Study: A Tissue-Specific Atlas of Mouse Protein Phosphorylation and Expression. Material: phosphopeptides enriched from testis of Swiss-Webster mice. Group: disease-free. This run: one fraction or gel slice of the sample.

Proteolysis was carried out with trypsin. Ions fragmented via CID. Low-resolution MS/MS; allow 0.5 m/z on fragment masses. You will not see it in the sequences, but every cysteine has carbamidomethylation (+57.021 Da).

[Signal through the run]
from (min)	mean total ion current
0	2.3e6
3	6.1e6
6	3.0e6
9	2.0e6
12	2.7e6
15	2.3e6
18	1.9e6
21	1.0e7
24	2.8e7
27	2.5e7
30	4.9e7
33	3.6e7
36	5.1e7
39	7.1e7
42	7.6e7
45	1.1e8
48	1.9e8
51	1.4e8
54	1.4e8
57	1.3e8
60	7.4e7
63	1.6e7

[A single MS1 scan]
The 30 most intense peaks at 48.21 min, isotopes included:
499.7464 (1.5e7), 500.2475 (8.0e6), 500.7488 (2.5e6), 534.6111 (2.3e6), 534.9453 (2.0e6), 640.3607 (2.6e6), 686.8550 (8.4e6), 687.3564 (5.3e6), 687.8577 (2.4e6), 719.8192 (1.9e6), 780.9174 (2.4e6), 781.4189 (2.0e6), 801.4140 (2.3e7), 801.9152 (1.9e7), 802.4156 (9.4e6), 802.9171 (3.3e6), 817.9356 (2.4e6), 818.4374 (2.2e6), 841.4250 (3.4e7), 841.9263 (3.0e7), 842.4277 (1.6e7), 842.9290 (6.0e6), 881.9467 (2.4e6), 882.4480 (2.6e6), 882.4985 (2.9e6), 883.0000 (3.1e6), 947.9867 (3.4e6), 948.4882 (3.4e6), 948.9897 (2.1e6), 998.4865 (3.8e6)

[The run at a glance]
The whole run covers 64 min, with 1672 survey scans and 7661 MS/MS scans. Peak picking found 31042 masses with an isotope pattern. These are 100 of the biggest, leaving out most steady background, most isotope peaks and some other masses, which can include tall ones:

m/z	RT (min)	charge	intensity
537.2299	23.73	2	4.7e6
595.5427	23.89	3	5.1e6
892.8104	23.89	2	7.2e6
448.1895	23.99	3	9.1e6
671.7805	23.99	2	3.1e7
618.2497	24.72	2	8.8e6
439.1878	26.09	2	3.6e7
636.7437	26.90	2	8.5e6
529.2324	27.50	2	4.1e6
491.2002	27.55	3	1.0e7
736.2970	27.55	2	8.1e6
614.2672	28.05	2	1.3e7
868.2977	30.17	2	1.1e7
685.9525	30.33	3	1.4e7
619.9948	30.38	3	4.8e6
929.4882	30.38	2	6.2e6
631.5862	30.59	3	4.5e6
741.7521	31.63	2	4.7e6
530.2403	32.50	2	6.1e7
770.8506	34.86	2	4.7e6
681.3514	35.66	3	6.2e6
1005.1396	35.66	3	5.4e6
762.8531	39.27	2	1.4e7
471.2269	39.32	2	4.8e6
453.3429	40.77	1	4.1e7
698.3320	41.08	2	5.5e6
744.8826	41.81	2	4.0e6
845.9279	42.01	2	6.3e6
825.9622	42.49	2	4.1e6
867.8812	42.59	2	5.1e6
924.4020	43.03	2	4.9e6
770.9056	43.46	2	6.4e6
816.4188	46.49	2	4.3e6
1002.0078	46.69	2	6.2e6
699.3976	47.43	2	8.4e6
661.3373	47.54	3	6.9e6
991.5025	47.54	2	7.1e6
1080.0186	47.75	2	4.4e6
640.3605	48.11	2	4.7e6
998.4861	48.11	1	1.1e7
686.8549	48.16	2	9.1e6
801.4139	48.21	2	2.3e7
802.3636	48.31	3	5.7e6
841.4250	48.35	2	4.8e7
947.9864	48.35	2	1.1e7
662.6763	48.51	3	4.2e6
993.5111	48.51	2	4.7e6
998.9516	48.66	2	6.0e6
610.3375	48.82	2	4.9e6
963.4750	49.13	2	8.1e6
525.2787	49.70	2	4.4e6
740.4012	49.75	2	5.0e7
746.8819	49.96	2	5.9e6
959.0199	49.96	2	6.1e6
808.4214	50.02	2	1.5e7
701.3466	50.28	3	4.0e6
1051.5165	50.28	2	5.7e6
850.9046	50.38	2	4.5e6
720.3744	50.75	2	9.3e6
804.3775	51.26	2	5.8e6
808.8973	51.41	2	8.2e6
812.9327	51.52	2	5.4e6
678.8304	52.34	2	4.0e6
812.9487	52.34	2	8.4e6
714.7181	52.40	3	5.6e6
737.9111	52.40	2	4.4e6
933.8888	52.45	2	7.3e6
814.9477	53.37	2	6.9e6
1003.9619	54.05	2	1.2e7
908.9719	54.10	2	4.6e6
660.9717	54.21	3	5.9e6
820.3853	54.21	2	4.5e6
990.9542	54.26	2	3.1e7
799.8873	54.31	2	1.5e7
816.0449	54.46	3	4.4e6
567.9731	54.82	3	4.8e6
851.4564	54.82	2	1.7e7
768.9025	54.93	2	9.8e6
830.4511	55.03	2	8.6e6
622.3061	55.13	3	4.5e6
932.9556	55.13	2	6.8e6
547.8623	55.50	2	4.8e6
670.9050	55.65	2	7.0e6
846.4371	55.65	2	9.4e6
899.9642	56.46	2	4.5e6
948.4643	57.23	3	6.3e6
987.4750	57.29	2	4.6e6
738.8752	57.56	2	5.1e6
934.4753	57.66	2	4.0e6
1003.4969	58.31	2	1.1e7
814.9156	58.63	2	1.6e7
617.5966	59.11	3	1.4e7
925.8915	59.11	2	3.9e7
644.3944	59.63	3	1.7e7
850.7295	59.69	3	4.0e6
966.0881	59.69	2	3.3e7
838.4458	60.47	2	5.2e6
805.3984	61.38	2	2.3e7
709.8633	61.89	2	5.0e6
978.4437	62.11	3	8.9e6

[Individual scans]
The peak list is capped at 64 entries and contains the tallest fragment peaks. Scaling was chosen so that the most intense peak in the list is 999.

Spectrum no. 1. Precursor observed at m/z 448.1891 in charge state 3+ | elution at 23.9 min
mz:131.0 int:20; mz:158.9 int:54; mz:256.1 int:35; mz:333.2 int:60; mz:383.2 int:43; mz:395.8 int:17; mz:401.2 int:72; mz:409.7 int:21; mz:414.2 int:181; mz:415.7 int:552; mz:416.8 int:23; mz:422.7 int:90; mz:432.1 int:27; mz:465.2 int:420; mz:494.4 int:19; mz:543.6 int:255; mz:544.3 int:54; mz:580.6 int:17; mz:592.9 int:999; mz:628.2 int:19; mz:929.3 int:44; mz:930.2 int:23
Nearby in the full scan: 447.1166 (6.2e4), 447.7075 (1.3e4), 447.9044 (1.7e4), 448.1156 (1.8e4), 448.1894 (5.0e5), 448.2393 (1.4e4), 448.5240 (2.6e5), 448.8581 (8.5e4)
Interpretation: SAVRPS[+79.9663]PS[+79.9663]PER (confident)
Peak assignments:
- a2, 131.0
- b2, 158.9
- b5++, 256.1
- y5++, 333.2
- y3-H2O, 383.2
- y3, 401.2
- b4, 414.2
- prec-H3PO4+++, 415.7
- b8-H3PO4++, 422.7
- y7++, 465.2
- y8++ or y9-H3PO4++, 543.6
- y9++, 592.9
- y7, 929.3
- y7 isotope, 930.2

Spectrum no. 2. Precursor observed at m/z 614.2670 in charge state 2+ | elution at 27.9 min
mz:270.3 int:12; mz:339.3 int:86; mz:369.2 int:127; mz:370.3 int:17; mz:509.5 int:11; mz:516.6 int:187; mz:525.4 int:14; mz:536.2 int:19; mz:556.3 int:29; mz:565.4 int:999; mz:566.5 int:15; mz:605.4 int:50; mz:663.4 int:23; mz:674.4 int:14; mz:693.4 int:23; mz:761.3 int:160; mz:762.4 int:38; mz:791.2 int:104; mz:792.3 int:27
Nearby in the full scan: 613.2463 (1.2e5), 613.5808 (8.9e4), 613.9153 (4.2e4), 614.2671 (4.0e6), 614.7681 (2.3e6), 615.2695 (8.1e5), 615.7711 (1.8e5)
Interpretation: RLS[+79.9663]PSAS[+79.9663]PPR (fairly confident) or RLS[+79.9663]PS[+79.9663]ASPPR (doubtful)
Positional isomers that this scan does not fully resolve.
Peak assignments (best match):
- b3-H3PO4, 339.3
- y3, 369.2
- y3 isotope, 370.3
- y4, 536.2
- prec-H3PO4++, 565.4
- prec-H2O++, 605.4
- y7-H3PO4, 693.4
- b7-H3PO4, 761.3
- b7-H3PO4 isotope, 762.4
- y7, 791.2
- y7 isotope, 792.3

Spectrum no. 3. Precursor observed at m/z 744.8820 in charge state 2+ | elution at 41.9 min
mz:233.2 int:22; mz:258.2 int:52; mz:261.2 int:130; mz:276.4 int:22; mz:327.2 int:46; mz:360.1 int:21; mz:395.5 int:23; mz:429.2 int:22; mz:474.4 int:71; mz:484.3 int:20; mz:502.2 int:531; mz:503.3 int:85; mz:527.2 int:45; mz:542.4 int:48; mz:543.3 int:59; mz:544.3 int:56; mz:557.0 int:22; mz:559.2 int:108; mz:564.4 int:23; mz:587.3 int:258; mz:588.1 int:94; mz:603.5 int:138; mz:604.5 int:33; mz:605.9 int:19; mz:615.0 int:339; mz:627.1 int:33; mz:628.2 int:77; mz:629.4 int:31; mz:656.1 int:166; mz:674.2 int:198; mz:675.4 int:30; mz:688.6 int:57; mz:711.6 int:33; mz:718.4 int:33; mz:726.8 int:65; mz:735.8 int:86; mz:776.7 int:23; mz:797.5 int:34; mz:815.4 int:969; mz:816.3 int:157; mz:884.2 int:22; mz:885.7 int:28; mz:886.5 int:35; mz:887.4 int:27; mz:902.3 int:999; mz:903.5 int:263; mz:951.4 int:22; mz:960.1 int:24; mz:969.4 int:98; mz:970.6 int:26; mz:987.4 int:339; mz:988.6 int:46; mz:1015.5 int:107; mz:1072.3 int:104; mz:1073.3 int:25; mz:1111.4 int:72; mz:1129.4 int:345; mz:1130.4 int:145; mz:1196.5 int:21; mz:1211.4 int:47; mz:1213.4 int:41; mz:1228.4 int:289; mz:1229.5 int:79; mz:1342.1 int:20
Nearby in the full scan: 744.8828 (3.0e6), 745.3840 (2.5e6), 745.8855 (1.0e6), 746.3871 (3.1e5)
Interpretation: IFVGGLSPDTPEEK (confident)
Peak assignments:
- a2, 233.2
- y2-H2O, 258.2
- b2, 261.2
- b3, 360.1
- b5, 474.4
- y4-H2O, 484.3
- y4, 502.2
- y4 isotope, 503.3
- a6, 559.2
- b6, 587.3
- y5, 603.5
- y5 isotope, 604.5
- y12++, 615.0
- b7-H2O, 656.1
- b7, 674.2
- b7 isotope, 675.4
- y6, 718.4
- prec-H2O++, 735.8
- y7, 815.4
- y7 isotope, 816.3
- y8-H2O, 884.2
- b9, 886.5
- y8, 902.3
- y8 isotope, 903.5
- b10-H2O, 969.4
- b10-H2O isotope, 970.6
- b10, 987.4
- b10 isotope, 988.6
- y9, 1015.5
- y10, 1072.3
- y10 isotope, 1073.3
- y11-H2O, 1111.4
- y11, 1129.4
- y11 isotope, 1130.4
- b12, 1213.4
- y12, 1228.4
- y12 isotope, 1229.5

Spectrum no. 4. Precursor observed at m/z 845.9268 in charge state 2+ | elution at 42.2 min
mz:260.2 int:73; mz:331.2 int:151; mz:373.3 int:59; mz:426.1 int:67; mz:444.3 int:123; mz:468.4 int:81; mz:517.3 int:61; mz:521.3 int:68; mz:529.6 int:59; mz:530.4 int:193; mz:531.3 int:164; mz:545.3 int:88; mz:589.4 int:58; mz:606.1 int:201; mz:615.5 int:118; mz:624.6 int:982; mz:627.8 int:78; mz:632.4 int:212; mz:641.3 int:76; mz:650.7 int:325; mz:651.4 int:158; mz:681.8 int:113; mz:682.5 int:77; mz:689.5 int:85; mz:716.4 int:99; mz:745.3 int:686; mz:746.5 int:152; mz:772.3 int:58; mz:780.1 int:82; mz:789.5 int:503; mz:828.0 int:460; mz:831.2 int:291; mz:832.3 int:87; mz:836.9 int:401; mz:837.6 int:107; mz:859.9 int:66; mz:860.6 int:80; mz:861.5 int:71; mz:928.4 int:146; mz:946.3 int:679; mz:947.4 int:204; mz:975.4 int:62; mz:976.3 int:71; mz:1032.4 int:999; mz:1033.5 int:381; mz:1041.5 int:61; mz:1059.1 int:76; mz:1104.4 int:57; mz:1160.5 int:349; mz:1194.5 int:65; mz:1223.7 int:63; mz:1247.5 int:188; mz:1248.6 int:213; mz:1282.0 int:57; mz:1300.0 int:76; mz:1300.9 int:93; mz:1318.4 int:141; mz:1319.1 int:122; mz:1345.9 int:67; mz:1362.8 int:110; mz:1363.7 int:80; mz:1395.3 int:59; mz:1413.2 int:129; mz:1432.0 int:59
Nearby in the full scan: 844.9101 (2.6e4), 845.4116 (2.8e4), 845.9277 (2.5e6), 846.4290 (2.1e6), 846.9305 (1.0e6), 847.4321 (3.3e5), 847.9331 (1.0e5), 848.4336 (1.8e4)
Interpretation: [+42.0106]-ASGADSKGDDLSTAILK (confident)
Peak assignments:
- y2, 260.2
- y3, 373.3
- y4, 444.3
- b11++, 530.4
- y5, 545.3
- y12++ or b13++, 624.6
- y6, 632.4
- b7-H2O, 641.3
- y13++, 681.8
- b8 or b15++, 716.4
- y7, 745.3
- y7 isotope, 746.5
- y16++, 789.5
- b9, 831.2
- b9 isotope, 832.3
- prec-H2O++, 836.9
- y8, 860.6
- b10-H2O, 928.4
- b10, 946.3
- b10 isotope, 947.4
- y9, 975.4
- y10, 1032.4
- y10 isotope, 1033.5
- b11-H2O, 1041.5
- y11, 1160.5
- b13 or y12, 1247.5
- b14, 1318.4
- y13, 1362.8
- y13 isotope, 1363.7

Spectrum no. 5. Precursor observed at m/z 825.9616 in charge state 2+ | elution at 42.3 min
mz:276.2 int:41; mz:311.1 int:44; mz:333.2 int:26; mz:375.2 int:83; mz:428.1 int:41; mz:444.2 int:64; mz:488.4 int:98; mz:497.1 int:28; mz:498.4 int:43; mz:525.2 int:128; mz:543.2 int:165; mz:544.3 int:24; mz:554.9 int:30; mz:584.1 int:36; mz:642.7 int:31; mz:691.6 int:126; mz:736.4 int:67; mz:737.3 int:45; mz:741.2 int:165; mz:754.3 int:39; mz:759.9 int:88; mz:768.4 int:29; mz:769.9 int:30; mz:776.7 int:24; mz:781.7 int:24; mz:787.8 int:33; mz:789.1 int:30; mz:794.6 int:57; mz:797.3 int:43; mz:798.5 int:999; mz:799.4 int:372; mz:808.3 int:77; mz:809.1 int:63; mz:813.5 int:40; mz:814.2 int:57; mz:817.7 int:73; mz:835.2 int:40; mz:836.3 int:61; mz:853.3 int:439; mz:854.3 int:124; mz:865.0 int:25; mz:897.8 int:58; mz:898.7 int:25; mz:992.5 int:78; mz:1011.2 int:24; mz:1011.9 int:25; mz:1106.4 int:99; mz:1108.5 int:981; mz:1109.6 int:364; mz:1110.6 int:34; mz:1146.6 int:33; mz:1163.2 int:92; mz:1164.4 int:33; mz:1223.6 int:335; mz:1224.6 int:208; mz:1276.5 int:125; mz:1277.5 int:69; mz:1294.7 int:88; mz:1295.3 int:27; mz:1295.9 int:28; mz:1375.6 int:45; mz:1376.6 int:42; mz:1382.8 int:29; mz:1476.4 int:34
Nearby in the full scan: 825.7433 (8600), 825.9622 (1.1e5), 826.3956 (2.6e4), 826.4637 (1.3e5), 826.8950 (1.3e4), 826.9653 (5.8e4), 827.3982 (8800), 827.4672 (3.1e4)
Interpretation: VAVSADPNVPNVIVTR (confident)
Peak assignments:
- y2, 276.2
- y3, 375.2
- b5, 428.1
- y4, 488.4
- b6-H2O, 525.2
- b6, 543.2
- b6 isotope, 544.3
- y10++, 554.9
- y13++, 691.6
- y14++, 741.2
- b8, 754.3
- y7, 798.5
- y7 isotope, 799.4
- b9-H2O, 835.2
- b9-NH3, 836.3
- b9, 853.3
- b9 isotope, 854.3
- y10, 1108.5
- y10 isotope, 1109.6
- b12-NH3, 1146.6
- y11, 1223.6
- y11 isotope, 1224.6
- b13, 1276.5
- y12, 1294.7
- b14, 1375.6
- b14 isotope, 1376.6

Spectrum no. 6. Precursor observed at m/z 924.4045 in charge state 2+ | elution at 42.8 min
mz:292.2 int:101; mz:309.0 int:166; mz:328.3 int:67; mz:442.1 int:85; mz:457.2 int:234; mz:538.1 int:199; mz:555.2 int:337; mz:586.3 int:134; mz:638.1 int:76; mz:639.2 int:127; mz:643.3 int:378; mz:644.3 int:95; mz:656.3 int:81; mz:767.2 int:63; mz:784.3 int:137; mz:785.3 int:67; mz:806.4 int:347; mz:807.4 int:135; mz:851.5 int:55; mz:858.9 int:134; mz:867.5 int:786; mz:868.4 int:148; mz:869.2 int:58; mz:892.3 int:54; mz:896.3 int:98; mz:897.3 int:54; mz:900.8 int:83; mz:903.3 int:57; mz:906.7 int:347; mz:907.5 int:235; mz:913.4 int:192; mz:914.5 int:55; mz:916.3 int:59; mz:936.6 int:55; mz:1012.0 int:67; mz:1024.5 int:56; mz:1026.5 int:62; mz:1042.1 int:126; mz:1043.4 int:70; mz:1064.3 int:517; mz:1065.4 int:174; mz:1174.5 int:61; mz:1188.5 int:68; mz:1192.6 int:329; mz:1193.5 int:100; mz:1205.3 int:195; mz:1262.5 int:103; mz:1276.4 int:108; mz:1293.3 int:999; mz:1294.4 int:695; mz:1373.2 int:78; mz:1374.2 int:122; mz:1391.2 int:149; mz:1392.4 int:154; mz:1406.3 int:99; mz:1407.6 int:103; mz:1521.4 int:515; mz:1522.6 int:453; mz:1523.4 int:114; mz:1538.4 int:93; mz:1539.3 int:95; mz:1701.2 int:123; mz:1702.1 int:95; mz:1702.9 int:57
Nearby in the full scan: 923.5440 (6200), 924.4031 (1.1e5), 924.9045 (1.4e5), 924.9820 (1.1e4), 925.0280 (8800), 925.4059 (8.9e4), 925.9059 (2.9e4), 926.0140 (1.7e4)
Interpretation: NPDDITQEEYGEFYK (confident)
Peak assignments:
- y2-H2O, 292.2
- b3-H2O, 309.0
- b4, 442.1
- y3, 457.2
- b5-NH3, 538.1
- b5, 555.2
- y4, 586.3
- b6-NH3, 639.2
- y5, 643.3
- y5 isotope, 644.3
- b6, 656.3
- b7-NH3, 767.2
- b7, 784.3
- b7 isotope, 785.3
- y6, 806.4
- y6 isotope, 807.4
- y14++, 867.5
- b8-NH3, 896.3
- b8-NH3 isotope, 897.3
- b8, 913.4
- b8 isotope, 914.5
- b9-H2O, 1024.5
- y8, 1064.3
- y8 isotope, 1065.4
- y9-H2O, 1174.5
- b10-NH3, 1188.5
- y9, 1192.6
- y9 isotope, 1193.5
- b10, 1205.3
- b11, 1262.5
- y10-NH3, 1276.4
- y10, 1293.3
- y10 isotope, 1294.4
- y12, 1521.4
- y12 isotope, 1522.6
- b13, 1538.4
- b13 isotope, 1539.3

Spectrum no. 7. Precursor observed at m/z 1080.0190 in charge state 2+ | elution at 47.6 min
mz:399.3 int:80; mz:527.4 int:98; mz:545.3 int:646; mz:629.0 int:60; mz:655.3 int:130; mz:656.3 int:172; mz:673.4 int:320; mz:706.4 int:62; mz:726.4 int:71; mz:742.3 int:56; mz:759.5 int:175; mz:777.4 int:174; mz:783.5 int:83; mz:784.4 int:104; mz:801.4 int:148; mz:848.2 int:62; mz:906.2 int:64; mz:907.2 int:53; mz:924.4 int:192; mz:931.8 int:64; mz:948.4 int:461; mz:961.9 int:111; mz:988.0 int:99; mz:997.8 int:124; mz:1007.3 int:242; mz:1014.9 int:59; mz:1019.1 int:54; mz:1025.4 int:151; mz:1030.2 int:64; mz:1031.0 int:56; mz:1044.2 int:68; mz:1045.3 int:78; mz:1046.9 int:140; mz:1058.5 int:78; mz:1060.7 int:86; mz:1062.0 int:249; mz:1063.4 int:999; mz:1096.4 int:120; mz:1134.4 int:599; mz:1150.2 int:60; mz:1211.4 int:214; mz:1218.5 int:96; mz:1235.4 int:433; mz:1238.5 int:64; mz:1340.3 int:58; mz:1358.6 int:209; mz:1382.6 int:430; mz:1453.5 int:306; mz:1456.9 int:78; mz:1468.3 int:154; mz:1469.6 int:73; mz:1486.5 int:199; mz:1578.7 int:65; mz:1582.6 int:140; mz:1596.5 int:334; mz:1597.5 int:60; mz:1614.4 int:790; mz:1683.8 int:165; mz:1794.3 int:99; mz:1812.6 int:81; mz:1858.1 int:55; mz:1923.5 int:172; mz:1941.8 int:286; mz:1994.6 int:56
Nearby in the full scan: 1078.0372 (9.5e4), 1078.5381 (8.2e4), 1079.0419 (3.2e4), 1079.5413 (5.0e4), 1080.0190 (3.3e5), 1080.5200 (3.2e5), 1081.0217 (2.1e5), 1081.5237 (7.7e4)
Interpretation: ALYQTEAFTADFQQPTEAK (confident)
Peak assignments:
- y5, 545.3
- y6-H2O, 655.3
- y6-NH3, 656.3
- y6, 673.4
- b6, 706.4
- b7-H2O, 759.5
- b7, 777.4
- y7-NH3, 784.4
- y7, 801.4
- b8, 924.4
- y8, 948.4
- y17++, 988.0
- b9-H2O, 1007.3
- b9, 1025.4
- y9-H2O, 1045.3
- y9, 1063.4
- b10, 1096.4
- y10, 1134.4
- b11, 1211.4
- y11-NH3, 1218.5
- y11, 1235.4
- b12, 1358.6
- y12, 1382.6
- y13, 1453.5
- b13-NH3, 1469.6
- b13, 1486.5
- y14, 1582.6
- b14-H2O, 1596.5
- b14, 1614.4
- y15, 1683.8
- b16, 1812.6
- b17, 1941.8

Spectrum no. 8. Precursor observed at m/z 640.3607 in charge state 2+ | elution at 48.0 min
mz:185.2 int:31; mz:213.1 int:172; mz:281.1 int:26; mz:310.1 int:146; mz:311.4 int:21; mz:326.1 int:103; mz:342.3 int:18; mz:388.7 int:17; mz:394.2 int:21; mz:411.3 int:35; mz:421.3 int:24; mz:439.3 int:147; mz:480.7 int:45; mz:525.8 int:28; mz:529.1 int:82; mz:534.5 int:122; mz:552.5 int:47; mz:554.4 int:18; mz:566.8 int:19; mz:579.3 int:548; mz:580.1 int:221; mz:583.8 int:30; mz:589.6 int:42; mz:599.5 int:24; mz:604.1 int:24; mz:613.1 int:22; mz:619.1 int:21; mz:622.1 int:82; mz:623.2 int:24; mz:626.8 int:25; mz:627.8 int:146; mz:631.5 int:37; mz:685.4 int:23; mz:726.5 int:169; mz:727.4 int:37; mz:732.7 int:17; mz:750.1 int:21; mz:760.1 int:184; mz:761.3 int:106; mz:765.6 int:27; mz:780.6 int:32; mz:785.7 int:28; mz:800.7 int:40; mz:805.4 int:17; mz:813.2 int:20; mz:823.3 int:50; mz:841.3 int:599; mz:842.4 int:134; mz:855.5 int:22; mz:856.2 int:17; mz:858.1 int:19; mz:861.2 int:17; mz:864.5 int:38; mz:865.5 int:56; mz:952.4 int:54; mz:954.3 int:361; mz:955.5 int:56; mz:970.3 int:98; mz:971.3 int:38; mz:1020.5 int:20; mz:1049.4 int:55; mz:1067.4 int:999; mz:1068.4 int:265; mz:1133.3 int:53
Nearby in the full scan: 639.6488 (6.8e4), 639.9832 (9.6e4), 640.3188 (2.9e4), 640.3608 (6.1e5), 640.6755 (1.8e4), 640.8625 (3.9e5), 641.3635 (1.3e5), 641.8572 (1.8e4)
Interpretation: IVLLDSSLEYK (confident)
Peak assignments:
- b2, 213.1
- y2, 310.1
- b3, 326.1
- a4, 411.3
- b4, 439.3
- y9++, 534.5
- y10++, 583.8
- y5-NH3, 622.1
- y7, 841.3
- y7 isotope, 842.4
- b9-H2O, 952.4
- y8, 954.3
- y8 isotope, 955.5
- b9, 970.3
- b9 isotope, 971.3
- y9-H2O, 1049.4
- y9, 1067.4
- y9 isotope, 1068.4

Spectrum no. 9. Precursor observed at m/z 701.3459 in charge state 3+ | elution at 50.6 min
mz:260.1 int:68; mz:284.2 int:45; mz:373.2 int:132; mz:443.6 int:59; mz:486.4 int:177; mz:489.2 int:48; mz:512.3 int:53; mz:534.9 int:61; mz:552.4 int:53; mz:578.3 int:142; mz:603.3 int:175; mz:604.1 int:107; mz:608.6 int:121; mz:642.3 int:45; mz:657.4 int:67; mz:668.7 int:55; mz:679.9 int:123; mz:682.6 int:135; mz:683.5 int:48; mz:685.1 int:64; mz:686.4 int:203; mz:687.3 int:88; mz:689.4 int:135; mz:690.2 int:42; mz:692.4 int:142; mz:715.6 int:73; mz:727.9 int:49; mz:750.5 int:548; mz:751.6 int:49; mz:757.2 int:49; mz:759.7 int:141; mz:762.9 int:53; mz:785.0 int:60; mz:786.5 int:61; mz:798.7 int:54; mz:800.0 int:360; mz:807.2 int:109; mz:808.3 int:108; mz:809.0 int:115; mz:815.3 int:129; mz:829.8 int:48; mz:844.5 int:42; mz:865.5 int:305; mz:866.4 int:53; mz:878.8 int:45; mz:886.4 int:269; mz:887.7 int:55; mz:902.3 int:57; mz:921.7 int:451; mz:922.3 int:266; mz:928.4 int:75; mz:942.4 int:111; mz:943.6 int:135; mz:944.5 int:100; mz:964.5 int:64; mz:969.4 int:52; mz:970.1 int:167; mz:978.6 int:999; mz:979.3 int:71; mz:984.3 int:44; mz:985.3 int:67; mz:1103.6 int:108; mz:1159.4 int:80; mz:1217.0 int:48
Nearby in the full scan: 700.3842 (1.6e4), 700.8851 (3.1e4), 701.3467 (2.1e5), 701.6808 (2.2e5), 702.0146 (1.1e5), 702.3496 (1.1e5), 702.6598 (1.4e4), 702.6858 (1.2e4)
Interpretation: AEQCNPGELCQETVLLIK (confident)
Peak assignments:
- y2, 260.1
- y3, 373.2
- y4, 486.4
- b4, 489.2
- y9++, 552.4
- b5, 603.3
- y10++, 608.6
- y6, 686.4
- y6 isotope, 687.3
- y13++, 750.5
- b7, 757.2
- b13++, 759.7
- b14-H2O++, 800.0
- y14++, 807.2
- b14++, 809.0
- y7, 815.3
- b15++, 865.5
- b8, 886.4
- y15++, 887.7
- b16++, 921.7
- y8, 943.6
- y8 isotope, 944.5
- b17-H2O++, 969.4
- b17++, 978.6
- y9, 1103.6
- b10, 1159.4

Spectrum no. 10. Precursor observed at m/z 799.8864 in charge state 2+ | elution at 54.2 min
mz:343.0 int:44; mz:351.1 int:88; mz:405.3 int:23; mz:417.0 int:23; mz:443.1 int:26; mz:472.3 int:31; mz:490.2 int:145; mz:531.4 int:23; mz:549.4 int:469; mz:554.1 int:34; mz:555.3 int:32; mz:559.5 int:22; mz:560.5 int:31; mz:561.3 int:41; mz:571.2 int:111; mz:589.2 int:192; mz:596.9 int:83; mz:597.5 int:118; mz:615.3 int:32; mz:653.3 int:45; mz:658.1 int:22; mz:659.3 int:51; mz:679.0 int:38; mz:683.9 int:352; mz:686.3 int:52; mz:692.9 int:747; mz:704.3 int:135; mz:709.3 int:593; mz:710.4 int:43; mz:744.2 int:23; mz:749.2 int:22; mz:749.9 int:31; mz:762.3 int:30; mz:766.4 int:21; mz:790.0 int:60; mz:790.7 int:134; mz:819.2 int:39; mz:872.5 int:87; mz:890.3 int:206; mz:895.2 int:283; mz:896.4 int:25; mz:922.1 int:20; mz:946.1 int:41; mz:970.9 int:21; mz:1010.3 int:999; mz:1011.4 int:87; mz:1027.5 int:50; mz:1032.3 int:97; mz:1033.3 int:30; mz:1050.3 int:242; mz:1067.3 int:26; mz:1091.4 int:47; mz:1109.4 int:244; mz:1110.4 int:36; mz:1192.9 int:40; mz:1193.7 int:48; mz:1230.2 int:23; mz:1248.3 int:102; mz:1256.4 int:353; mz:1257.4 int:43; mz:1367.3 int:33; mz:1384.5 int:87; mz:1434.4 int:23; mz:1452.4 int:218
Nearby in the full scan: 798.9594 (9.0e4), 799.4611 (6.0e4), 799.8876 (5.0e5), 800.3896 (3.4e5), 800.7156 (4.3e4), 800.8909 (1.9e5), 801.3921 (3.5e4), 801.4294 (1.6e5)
Interpretation: TIQFVDWCPTGFK (confident)
Peak assignments:
- b3, 343.0
- y3, 351.1
- b4-H2O, 472.3
- b4, 490.2
- y5, 549.4
- a5, 561.3
- b5-H2O, 571.2
- b5, 589.2
- y11-H2O++, 683.9
- b6-H2O, 686.3
- y11++, 692.9
- b6, 704.3
- y6, 709.3
- y6 isotope, 710.4
- y12++, 749.2
- prec-H2O++, 790.7
- b7, 890.3
- y7, 895.2
- y8, 1010.3
- y8 isotope, 1011.4
- b8-H2O, 1032.3
- b8, 1050.3
- y9-H2O, 1091.4
- y9, 1109.4
- y9 isotope, 1110.4
- y10, 1256.4
- y10 isotope, 1257.4
- y11, 1384.5
- b12, 1452.4

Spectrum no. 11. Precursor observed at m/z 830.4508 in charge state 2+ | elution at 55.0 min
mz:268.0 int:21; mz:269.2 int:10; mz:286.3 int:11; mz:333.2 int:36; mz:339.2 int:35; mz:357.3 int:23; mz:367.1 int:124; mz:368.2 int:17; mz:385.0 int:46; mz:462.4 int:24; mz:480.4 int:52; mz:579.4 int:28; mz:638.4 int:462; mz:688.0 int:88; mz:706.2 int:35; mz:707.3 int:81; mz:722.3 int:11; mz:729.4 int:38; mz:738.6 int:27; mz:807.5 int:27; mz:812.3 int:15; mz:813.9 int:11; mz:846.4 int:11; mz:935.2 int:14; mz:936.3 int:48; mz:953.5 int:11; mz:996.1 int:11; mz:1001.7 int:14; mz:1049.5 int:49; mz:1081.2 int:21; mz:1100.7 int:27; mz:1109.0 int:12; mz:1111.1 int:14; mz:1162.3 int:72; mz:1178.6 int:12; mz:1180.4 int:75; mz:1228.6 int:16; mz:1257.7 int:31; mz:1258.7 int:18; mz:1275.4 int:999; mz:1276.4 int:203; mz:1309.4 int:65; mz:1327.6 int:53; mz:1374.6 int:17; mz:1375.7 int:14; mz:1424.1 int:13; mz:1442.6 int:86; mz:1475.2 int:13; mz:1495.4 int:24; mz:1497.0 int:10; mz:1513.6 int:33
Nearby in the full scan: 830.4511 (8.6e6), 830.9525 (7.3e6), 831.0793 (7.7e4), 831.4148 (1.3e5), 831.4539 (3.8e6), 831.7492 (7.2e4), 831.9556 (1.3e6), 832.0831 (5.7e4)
Interpretation: ALTVPELTQQVFDAK (confident)
Peak assignments:
- b3-H2O, 268.0
- y3, 333.2
- a4, 357.3
- b4-H2O, 367.1
- b4-H2O isotope, 368.2
- b4, 385.0
- y5, 579.4
- y11++, 638.4
- y12++, 688.0
- b7-H2O, 706.2
- y6, 707.3
- y13-H2O++, 729.4
- y13++, 738.6
- b8-H2O, 807.5
- y9, 1049.5
- b10, 1081.2
- b11, 1180.4
- y11-H2O, 1257.7
- y11-H2O isotope, 1258.7
- y11, 1275.4
- y11 isotope, 1276.4
- b12-H2O, 1309.4
- b12, 1327.6
- b13, 1442.6
- b14, 1513.6

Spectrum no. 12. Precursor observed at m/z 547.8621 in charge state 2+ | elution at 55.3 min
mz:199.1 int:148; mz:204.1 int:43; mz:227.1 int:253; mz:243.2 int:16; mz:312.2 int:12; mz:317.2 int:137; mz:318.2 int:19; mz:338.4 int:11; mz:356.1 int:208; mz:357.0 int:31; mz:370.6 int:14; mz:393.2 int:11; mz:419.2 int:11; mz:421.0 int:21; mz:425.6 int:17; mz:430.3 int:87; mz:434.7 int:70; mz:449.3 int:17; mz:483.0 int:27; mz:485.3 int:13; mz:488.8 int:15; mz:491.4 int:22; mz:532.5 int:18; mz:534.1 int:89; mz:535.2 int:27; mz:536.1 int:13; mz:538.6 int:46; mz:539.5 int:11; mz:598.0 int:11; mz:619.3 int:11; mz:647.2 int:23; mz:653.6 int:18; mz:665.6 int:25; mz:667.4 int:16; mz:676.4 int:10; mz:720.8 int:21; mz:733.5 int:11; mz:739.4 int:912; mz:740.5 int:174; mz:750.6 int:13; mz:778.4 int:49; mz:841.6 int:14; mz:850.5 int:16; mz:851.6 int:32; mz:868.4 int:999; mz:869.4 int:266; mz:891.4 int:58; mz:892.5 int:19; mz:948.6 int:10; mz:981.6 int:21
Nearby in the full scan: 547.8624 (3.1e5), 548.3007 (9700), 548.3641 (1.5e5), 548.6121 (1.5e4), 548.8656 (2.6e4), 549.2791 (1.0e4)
Interpretation: LLEPVLLLGK (confident)
Peak assignments:
- a2, 199.1
- y2, 204.1
- b2, 227.1
- y3, 317.2
- b3, 356.1
- b3 isotope, 357.0
- y4, 430.3
- y8++, 434.7
- y9++, 491.4
- b5-H2O, 534.1
- b5-H2O isotope, 535.2
- b6-H2O, 647.2
- y7, 739.4
- y7 isotope, 740.5
- b7, 778.4
- y8, 868.4
- y8 isotope, 869.4
- b8, 891.4
- b8 isotope, 892.5
- b9, 948.6
- y9, 981.6

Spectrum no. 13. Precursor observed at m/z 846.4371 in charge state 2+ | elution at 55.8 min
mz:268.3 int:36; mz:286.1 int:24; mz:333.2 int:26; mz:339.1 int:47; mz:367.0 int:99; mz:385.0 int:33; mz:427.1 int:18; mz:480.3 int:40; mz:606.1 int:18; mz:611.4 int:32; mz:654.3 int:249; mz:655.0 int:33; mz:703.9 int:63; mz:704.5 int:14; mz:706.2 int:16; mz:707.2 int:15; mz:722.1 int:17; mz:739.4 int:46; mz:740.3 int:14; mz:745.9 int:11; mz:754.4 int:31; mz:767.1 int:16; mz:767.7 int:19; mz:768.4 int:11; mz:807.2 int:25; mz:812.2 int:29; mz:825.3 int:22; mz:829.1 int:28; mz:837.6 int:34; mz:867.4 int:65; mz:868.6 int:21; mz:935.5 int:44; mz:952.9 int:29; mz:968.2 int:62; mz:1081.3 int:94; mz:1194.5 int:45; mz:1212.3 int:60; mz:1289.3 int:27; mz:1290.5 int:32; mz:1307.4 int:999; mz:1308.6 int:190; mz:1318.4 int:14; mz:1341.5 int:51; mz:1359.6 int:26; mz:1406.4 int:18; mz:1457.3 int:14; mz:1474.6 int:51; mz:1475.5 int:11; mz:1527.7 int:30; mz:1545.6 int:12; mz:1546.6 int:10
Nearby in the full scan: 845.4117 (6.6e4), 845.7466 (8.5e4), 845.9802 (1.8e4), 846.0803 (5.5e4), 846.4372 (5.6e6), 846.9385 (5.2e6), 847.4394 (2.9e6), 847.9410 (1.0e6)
Interpretation: ALTVPELTQQMFDAK (confident)
Peak assignments:
- b3, 286.1
- y3, 333.2
- b4-H2O, 367.0
- b4, 385.0
- y4, 480.3
- y11++, 654.3
- y12++, 703.9
- b7-H2O, 706.2
- y6, 739.4
- y6 isotope, 740.3
- y13++, 754.4
- b8-H2O, 807.2
- b8, 825.3
- y7, 867.4
- b9-H2O, 935.5
- y8, 968.2
- y9, 1081.3
- b11-H2O, 1194.5
- b11, 1212.3
- y11-H2O, 1289.3
- y11-NH3, 1290.5
- y11, 1307.4
- y11 isotope, 1308.6
- b12-H2O, 1341.5
- b12, 1359.6
- b13, 1474.6
- b13 isotope, 1475.5
- b14-H2O, 1527.7
- b14, 1545.6
- b14 isotope, 1546.6

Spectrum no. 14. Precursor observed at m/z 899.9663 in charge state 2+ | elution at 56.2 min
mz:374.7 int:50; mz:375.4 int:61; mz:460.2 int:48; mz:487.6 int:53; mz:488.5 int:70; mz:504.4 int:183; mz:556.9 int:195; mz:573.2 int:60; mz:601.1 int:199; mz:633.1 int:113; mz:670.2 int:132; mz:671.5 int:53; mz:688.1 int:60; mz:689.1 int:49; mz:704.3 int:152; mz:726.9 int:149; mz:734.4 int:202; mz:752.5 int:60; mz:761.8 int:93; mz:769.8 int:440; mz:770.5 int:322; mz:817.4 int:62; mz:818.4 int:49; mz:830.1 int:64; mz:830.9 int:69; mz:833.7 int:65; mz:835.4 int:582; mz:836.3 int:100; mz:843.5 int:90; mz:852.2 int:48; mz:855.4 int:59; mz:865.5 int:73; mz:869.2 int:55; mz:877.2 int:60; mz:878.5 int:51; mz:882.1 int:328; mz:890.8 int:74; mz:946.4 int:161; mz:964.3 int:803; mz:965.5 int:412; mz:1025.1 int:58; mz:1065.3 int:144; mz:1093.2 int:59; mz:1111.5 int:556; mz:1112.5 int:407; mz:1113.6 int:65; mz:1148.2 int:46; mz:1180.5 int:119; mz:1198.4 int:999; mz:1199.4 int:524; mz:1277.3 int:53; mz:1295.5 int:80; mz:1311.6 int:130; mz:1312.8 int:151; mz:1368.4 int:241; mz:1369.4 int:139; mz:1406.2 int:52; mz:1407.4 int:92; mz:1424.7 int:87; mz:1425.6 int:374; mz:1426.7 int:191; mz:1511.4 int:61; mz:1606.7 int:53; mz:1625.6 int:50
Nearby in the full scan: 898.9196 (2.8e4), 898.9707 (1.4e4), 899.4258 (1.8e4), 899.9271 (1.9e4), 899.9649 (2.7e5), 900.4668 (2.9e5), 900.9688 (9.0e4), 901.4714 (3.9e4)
Interpretation: LFIGGLSFETTEESLR (confident)
Peak assignments:
- a5, 460.2
- y4, 504.4
- a6, 573.2
- b6, 601.1
- y5, 633.1
- b7-H2O, 670.2
- y13-H2O++, 704.3
- y6, 734.4
- y14++, 769.8
- y7 or b8, 835.4
- y15++, 843.5
- prec-H2O++, 890.8
- b9-H2O or y8-H2O, 946.4
- y8, 964.3
- y8 isotope, 965.5
- b10, 1065.3
- y9, 1111.5
- y9 isotope, 1112.5
- y10-H2O, 1180.5
- y10, 1198.4
- y10 isotope, 1199.4
- b12, 1295.5
- y11, 1311.6
- y12, 1368.4
- y12 isotope, 1369.4
- b13, 1424.7
- y13, 1425.6
- y13 isotope, 1426.7
- b15-H2O, 1606.7

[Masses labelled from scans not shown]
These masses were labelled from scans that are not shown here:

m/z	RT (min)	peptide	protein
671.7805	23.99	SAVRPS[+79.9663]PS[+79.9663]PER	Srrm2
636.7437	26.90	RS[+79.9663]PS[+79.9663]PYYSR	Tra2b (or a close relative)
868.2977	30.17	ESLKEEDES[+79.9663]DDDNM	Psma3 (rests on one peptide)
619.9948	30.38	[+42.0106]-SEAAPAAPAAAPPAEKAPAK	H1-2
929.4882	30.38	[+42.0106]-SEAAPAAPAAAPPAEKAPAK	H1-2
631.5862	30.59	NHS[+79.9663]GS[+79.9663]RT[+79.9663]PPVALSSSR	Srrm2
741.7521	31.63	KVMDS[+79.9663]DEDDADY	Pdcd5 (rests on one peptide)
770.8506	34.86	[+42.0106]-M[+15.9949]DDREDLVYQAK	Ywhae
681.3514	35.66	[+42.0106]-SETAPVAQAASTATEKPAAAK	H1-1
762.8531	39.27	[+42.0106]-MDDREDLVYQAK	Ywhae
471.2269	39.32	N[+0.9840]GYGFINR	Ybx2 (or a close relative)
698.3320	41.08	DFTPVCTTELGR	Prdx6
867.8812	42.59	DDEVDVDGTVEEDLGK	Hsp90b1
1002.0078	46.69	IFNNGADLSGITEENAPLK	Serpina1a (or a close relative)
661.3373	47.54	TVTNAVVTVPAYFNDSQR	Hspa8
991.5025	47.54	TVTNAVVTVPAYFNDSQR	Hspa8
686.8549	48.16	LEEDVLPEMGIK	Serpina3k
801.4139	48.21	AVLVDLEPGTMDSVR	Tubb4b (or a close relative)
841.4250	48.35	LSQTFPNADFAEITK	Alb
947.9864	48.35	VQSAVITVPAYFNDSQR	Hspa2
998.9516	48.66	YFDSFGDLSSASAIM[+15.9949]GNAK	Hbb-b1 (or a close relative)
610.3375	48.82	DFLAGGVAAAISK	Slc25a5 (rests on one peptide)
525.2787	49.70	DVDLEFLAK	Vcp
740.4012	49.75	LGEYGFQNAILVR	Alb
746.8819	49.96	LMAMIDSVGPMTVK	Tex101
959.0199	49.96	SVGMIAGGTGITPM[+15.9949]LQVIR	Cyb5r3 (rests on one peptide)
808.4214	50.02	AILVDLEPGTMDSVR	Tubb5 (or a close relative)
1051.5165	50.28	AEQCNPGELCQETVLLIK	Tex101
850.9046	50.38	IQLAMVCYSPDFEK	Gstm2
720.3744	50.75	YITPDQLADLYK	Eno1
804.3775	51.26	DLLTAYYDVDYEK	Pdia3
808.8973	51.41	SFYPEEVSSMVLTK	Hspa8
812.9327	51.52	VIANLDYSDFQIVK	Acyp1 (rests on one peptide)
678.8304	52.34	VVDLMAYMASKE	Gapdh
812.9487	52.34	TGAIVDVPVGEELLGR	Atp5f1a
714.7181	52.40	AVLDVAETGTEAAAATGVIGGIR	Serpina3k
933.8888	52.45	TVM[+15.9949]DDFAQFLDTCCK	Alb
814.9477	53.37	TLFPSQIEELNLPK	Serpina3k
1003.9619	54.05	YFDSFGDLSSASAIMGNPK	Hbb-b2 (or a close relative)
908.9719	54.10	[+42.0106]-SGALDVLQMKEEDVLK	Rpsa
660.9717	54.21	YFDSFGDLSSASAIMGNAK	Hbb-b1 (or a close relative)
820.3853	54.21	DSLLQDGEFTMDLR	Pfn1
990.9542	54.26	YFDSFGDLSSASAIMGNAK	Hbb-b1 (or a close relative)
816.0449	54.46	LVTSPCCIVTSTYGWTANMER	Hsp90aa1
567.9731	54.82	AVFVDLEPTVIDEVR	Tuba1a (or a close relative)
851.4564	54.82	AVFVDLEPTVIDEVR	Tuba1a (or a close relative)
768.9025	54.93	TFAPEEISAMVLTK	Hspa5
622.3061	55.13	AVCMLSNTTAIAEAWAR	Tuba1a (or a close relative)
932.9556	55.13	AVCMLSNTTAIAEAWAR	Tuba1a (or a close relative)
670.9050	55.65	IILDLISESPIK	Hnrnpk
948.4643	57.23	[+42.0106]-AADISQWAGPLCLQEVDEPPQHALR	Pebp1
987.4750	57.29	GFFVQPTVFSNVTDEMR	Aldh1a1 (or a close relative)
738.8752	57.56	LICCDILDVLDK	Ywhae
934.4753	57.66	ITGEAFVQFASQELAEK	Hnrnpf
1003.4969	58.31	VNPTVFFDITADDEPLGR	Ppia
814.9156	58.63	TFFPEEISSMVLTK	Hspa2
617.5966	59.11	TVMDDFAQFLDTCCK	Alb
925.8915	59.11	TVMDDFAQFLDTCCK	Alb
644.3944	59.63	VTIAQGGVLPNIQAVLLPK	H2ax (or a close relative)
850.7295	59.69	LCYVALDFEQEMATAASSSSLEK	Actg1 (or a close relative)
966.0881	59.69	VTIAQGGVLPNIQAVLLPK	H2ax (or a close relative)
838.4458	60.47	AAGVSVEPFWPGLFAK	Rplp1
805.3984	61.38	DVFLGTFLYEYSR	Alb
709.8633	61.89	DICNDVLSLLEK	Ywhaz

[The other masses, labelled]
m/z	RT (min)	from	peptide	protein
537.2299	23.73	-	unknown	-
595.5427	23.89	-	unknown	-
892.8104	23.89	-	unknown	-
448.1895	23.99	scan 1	SAVRPS[+79.9663]PS[+79.9663]PER	Srrm2
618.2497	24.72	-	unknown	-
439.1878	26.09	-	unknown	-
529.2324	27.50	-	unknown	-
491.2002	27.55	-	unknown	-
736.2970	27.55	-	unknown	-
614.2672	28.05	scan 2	RLS[+79.9663]PSAS[+79.9663]PPR (site uncertain)	Srrm1
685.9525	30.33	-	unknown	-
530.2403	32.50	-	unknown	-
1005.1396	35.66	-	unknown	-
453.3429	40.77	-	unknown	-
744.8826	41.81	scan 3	IFVGGLSPDTPEEK	Hnrnpd
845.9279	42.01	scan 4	[+42.0106]-ASGADSKGDDLSTAILK	Vcp
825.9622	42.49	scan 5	VAVSADPNVPNVIVTR	Arhgdia
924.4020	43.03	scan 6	NPDDITQEEYGEFYK	Hsp90ab1
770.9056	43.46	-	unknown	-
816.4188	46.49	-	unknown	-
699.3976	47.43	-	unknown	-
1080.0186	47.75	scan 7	ALYQTEAFTADFQQPTEAK	Serpina3k
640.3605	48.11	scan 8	IVLLDSSLEYK	Cct3
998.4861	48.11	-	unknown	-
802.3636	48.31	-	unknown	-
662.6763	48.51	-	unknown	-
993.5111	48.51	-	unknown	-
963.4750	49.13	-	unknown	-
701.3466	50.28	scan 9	AEQCNPGELCQETVLLIK	Tex101
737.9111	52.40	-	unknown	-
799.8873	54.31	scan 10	TIQFVDWCPTGFK	Tuba1a (or a close relative)
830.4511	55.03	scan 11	ALTVPELTQQVFDAK	Tubb5
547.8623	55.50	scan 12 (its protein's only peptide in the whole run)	LLEPVLLLGK	Rps16 (rests on one peptide)
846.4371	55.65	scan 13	ALTVPELTQQMFDAK	Tubb4b (or a close relative)
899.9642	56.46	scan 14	LFIGGLSFETTEESLR	Hnrnpa2b1
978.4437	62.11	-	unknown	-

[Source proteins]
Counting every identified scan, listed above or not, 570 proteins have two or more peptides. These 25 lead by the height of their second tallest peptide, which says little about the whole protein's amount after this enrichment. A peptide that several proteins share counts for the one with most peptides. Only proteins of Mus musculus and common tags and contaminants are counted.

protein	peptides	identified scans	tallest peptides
Albumin (Alb, P07724)	14	43	5.0e7 4.8e7 3.9e7
Tubulin alpha-1A chain (Tuba1a, P68369) (or a close relative)	12	30	2.0e7 1.7e7 1.6e7
Heat shock-related 70 kDa protein 2 (Hspa2, P17156)	6	16	1.6e7 1.1e7 4.2e6
Tubulin beta-4B chain (Tubb4b, P68372) (or a close relative)	2	10	2.3e7 9.4e6
Tubulin beta-5 chain (Tubb5, P99024)	5	11	1.5e7 8.6e6 1.1e6
Heat shock cognate 71 kDa protein (Hspa8, P63017)	5	11	8.2e6 7.1e6 4.1e5
Serine protease inhibitor A3K (Serpina3k, P07759)	9	24	9.1e6 6.9e6 5.6e6
Phosphatidylethanolamine-binding protein 1 (Pebp1, P70296)	5	7	7.7e6 6.3e6 3.0e6
Testis-expressed protein 101 (Tex101, Q9JMI7)	2	9	5.9e6 5.7e6
14-3-3 protein epsilon (Ywhae, P62259)	4	10	1.4e7 5.1e6 1.5e6
Serine/arginine repetitive matrix protein 2 (Srrm2, Q8BTI8)	18	26	3.1e7 4.5e6 1.2e6
Transitional endoplasmic reticulum ATPase (Vcp, Q01853)	13	23	6.3e6 4.4e6 3.6e6
Actin, cytoplasmic 2 (Actg1, P63260) (or a close relative)	8	21	4.3e7 4.0e6 7.1e5
Protein disulfide-isomerase A3 (Pdia3, P27773)	5	9	5.8e6 3.8e6 4.4e5
Serotransferrin (Tf, Q921I1)	5	14	3.9e6 3.6e6 2.1e6
Endoplasmic reticulum chaperone BiP (Hspa5, P20029)	5	15	9.8e6 3.5e6 2.3e6
ATP synthase F(1) complex subunit alpha, mitochondrial (Atp5f1a, Q03265)	4	9	8.4e6 3.3e6 1.3e6
Alpha-enolase (Eno1, P17182)	7	16	9.3e6 3.2e6 1.8e6
Small ribosomal subunit protein uS2 (Rpsa, P14206)	2	5	4.6e6 3.2e6
Heat shock protein HSP 90-alpha (Hsp90aa1, P07901)	6	11	4.4e6 3.1e6 1.2e6
Transcription intermediary factor 1-beta (Trim28, Q62318)	6	12	3.2e6 3.0e6 8.6e5
Collagen alpha-1(I) chain (Col1a1, P11087)	3	19	3.0e6 2.9e6 2.5e6
Elongation factor 2 (Eef2, P58252)	7	11	3.1e6 2.9e6 5.8e5
14-3-3 protein zeta/delta (Ywhaz, P63101)	3	6	5.0e6 2.9e6 7.2e5
T-complex protein 1 subunit gamma (Cct3, P80318)	4	4	4.7e6 2.8e6 5.0e5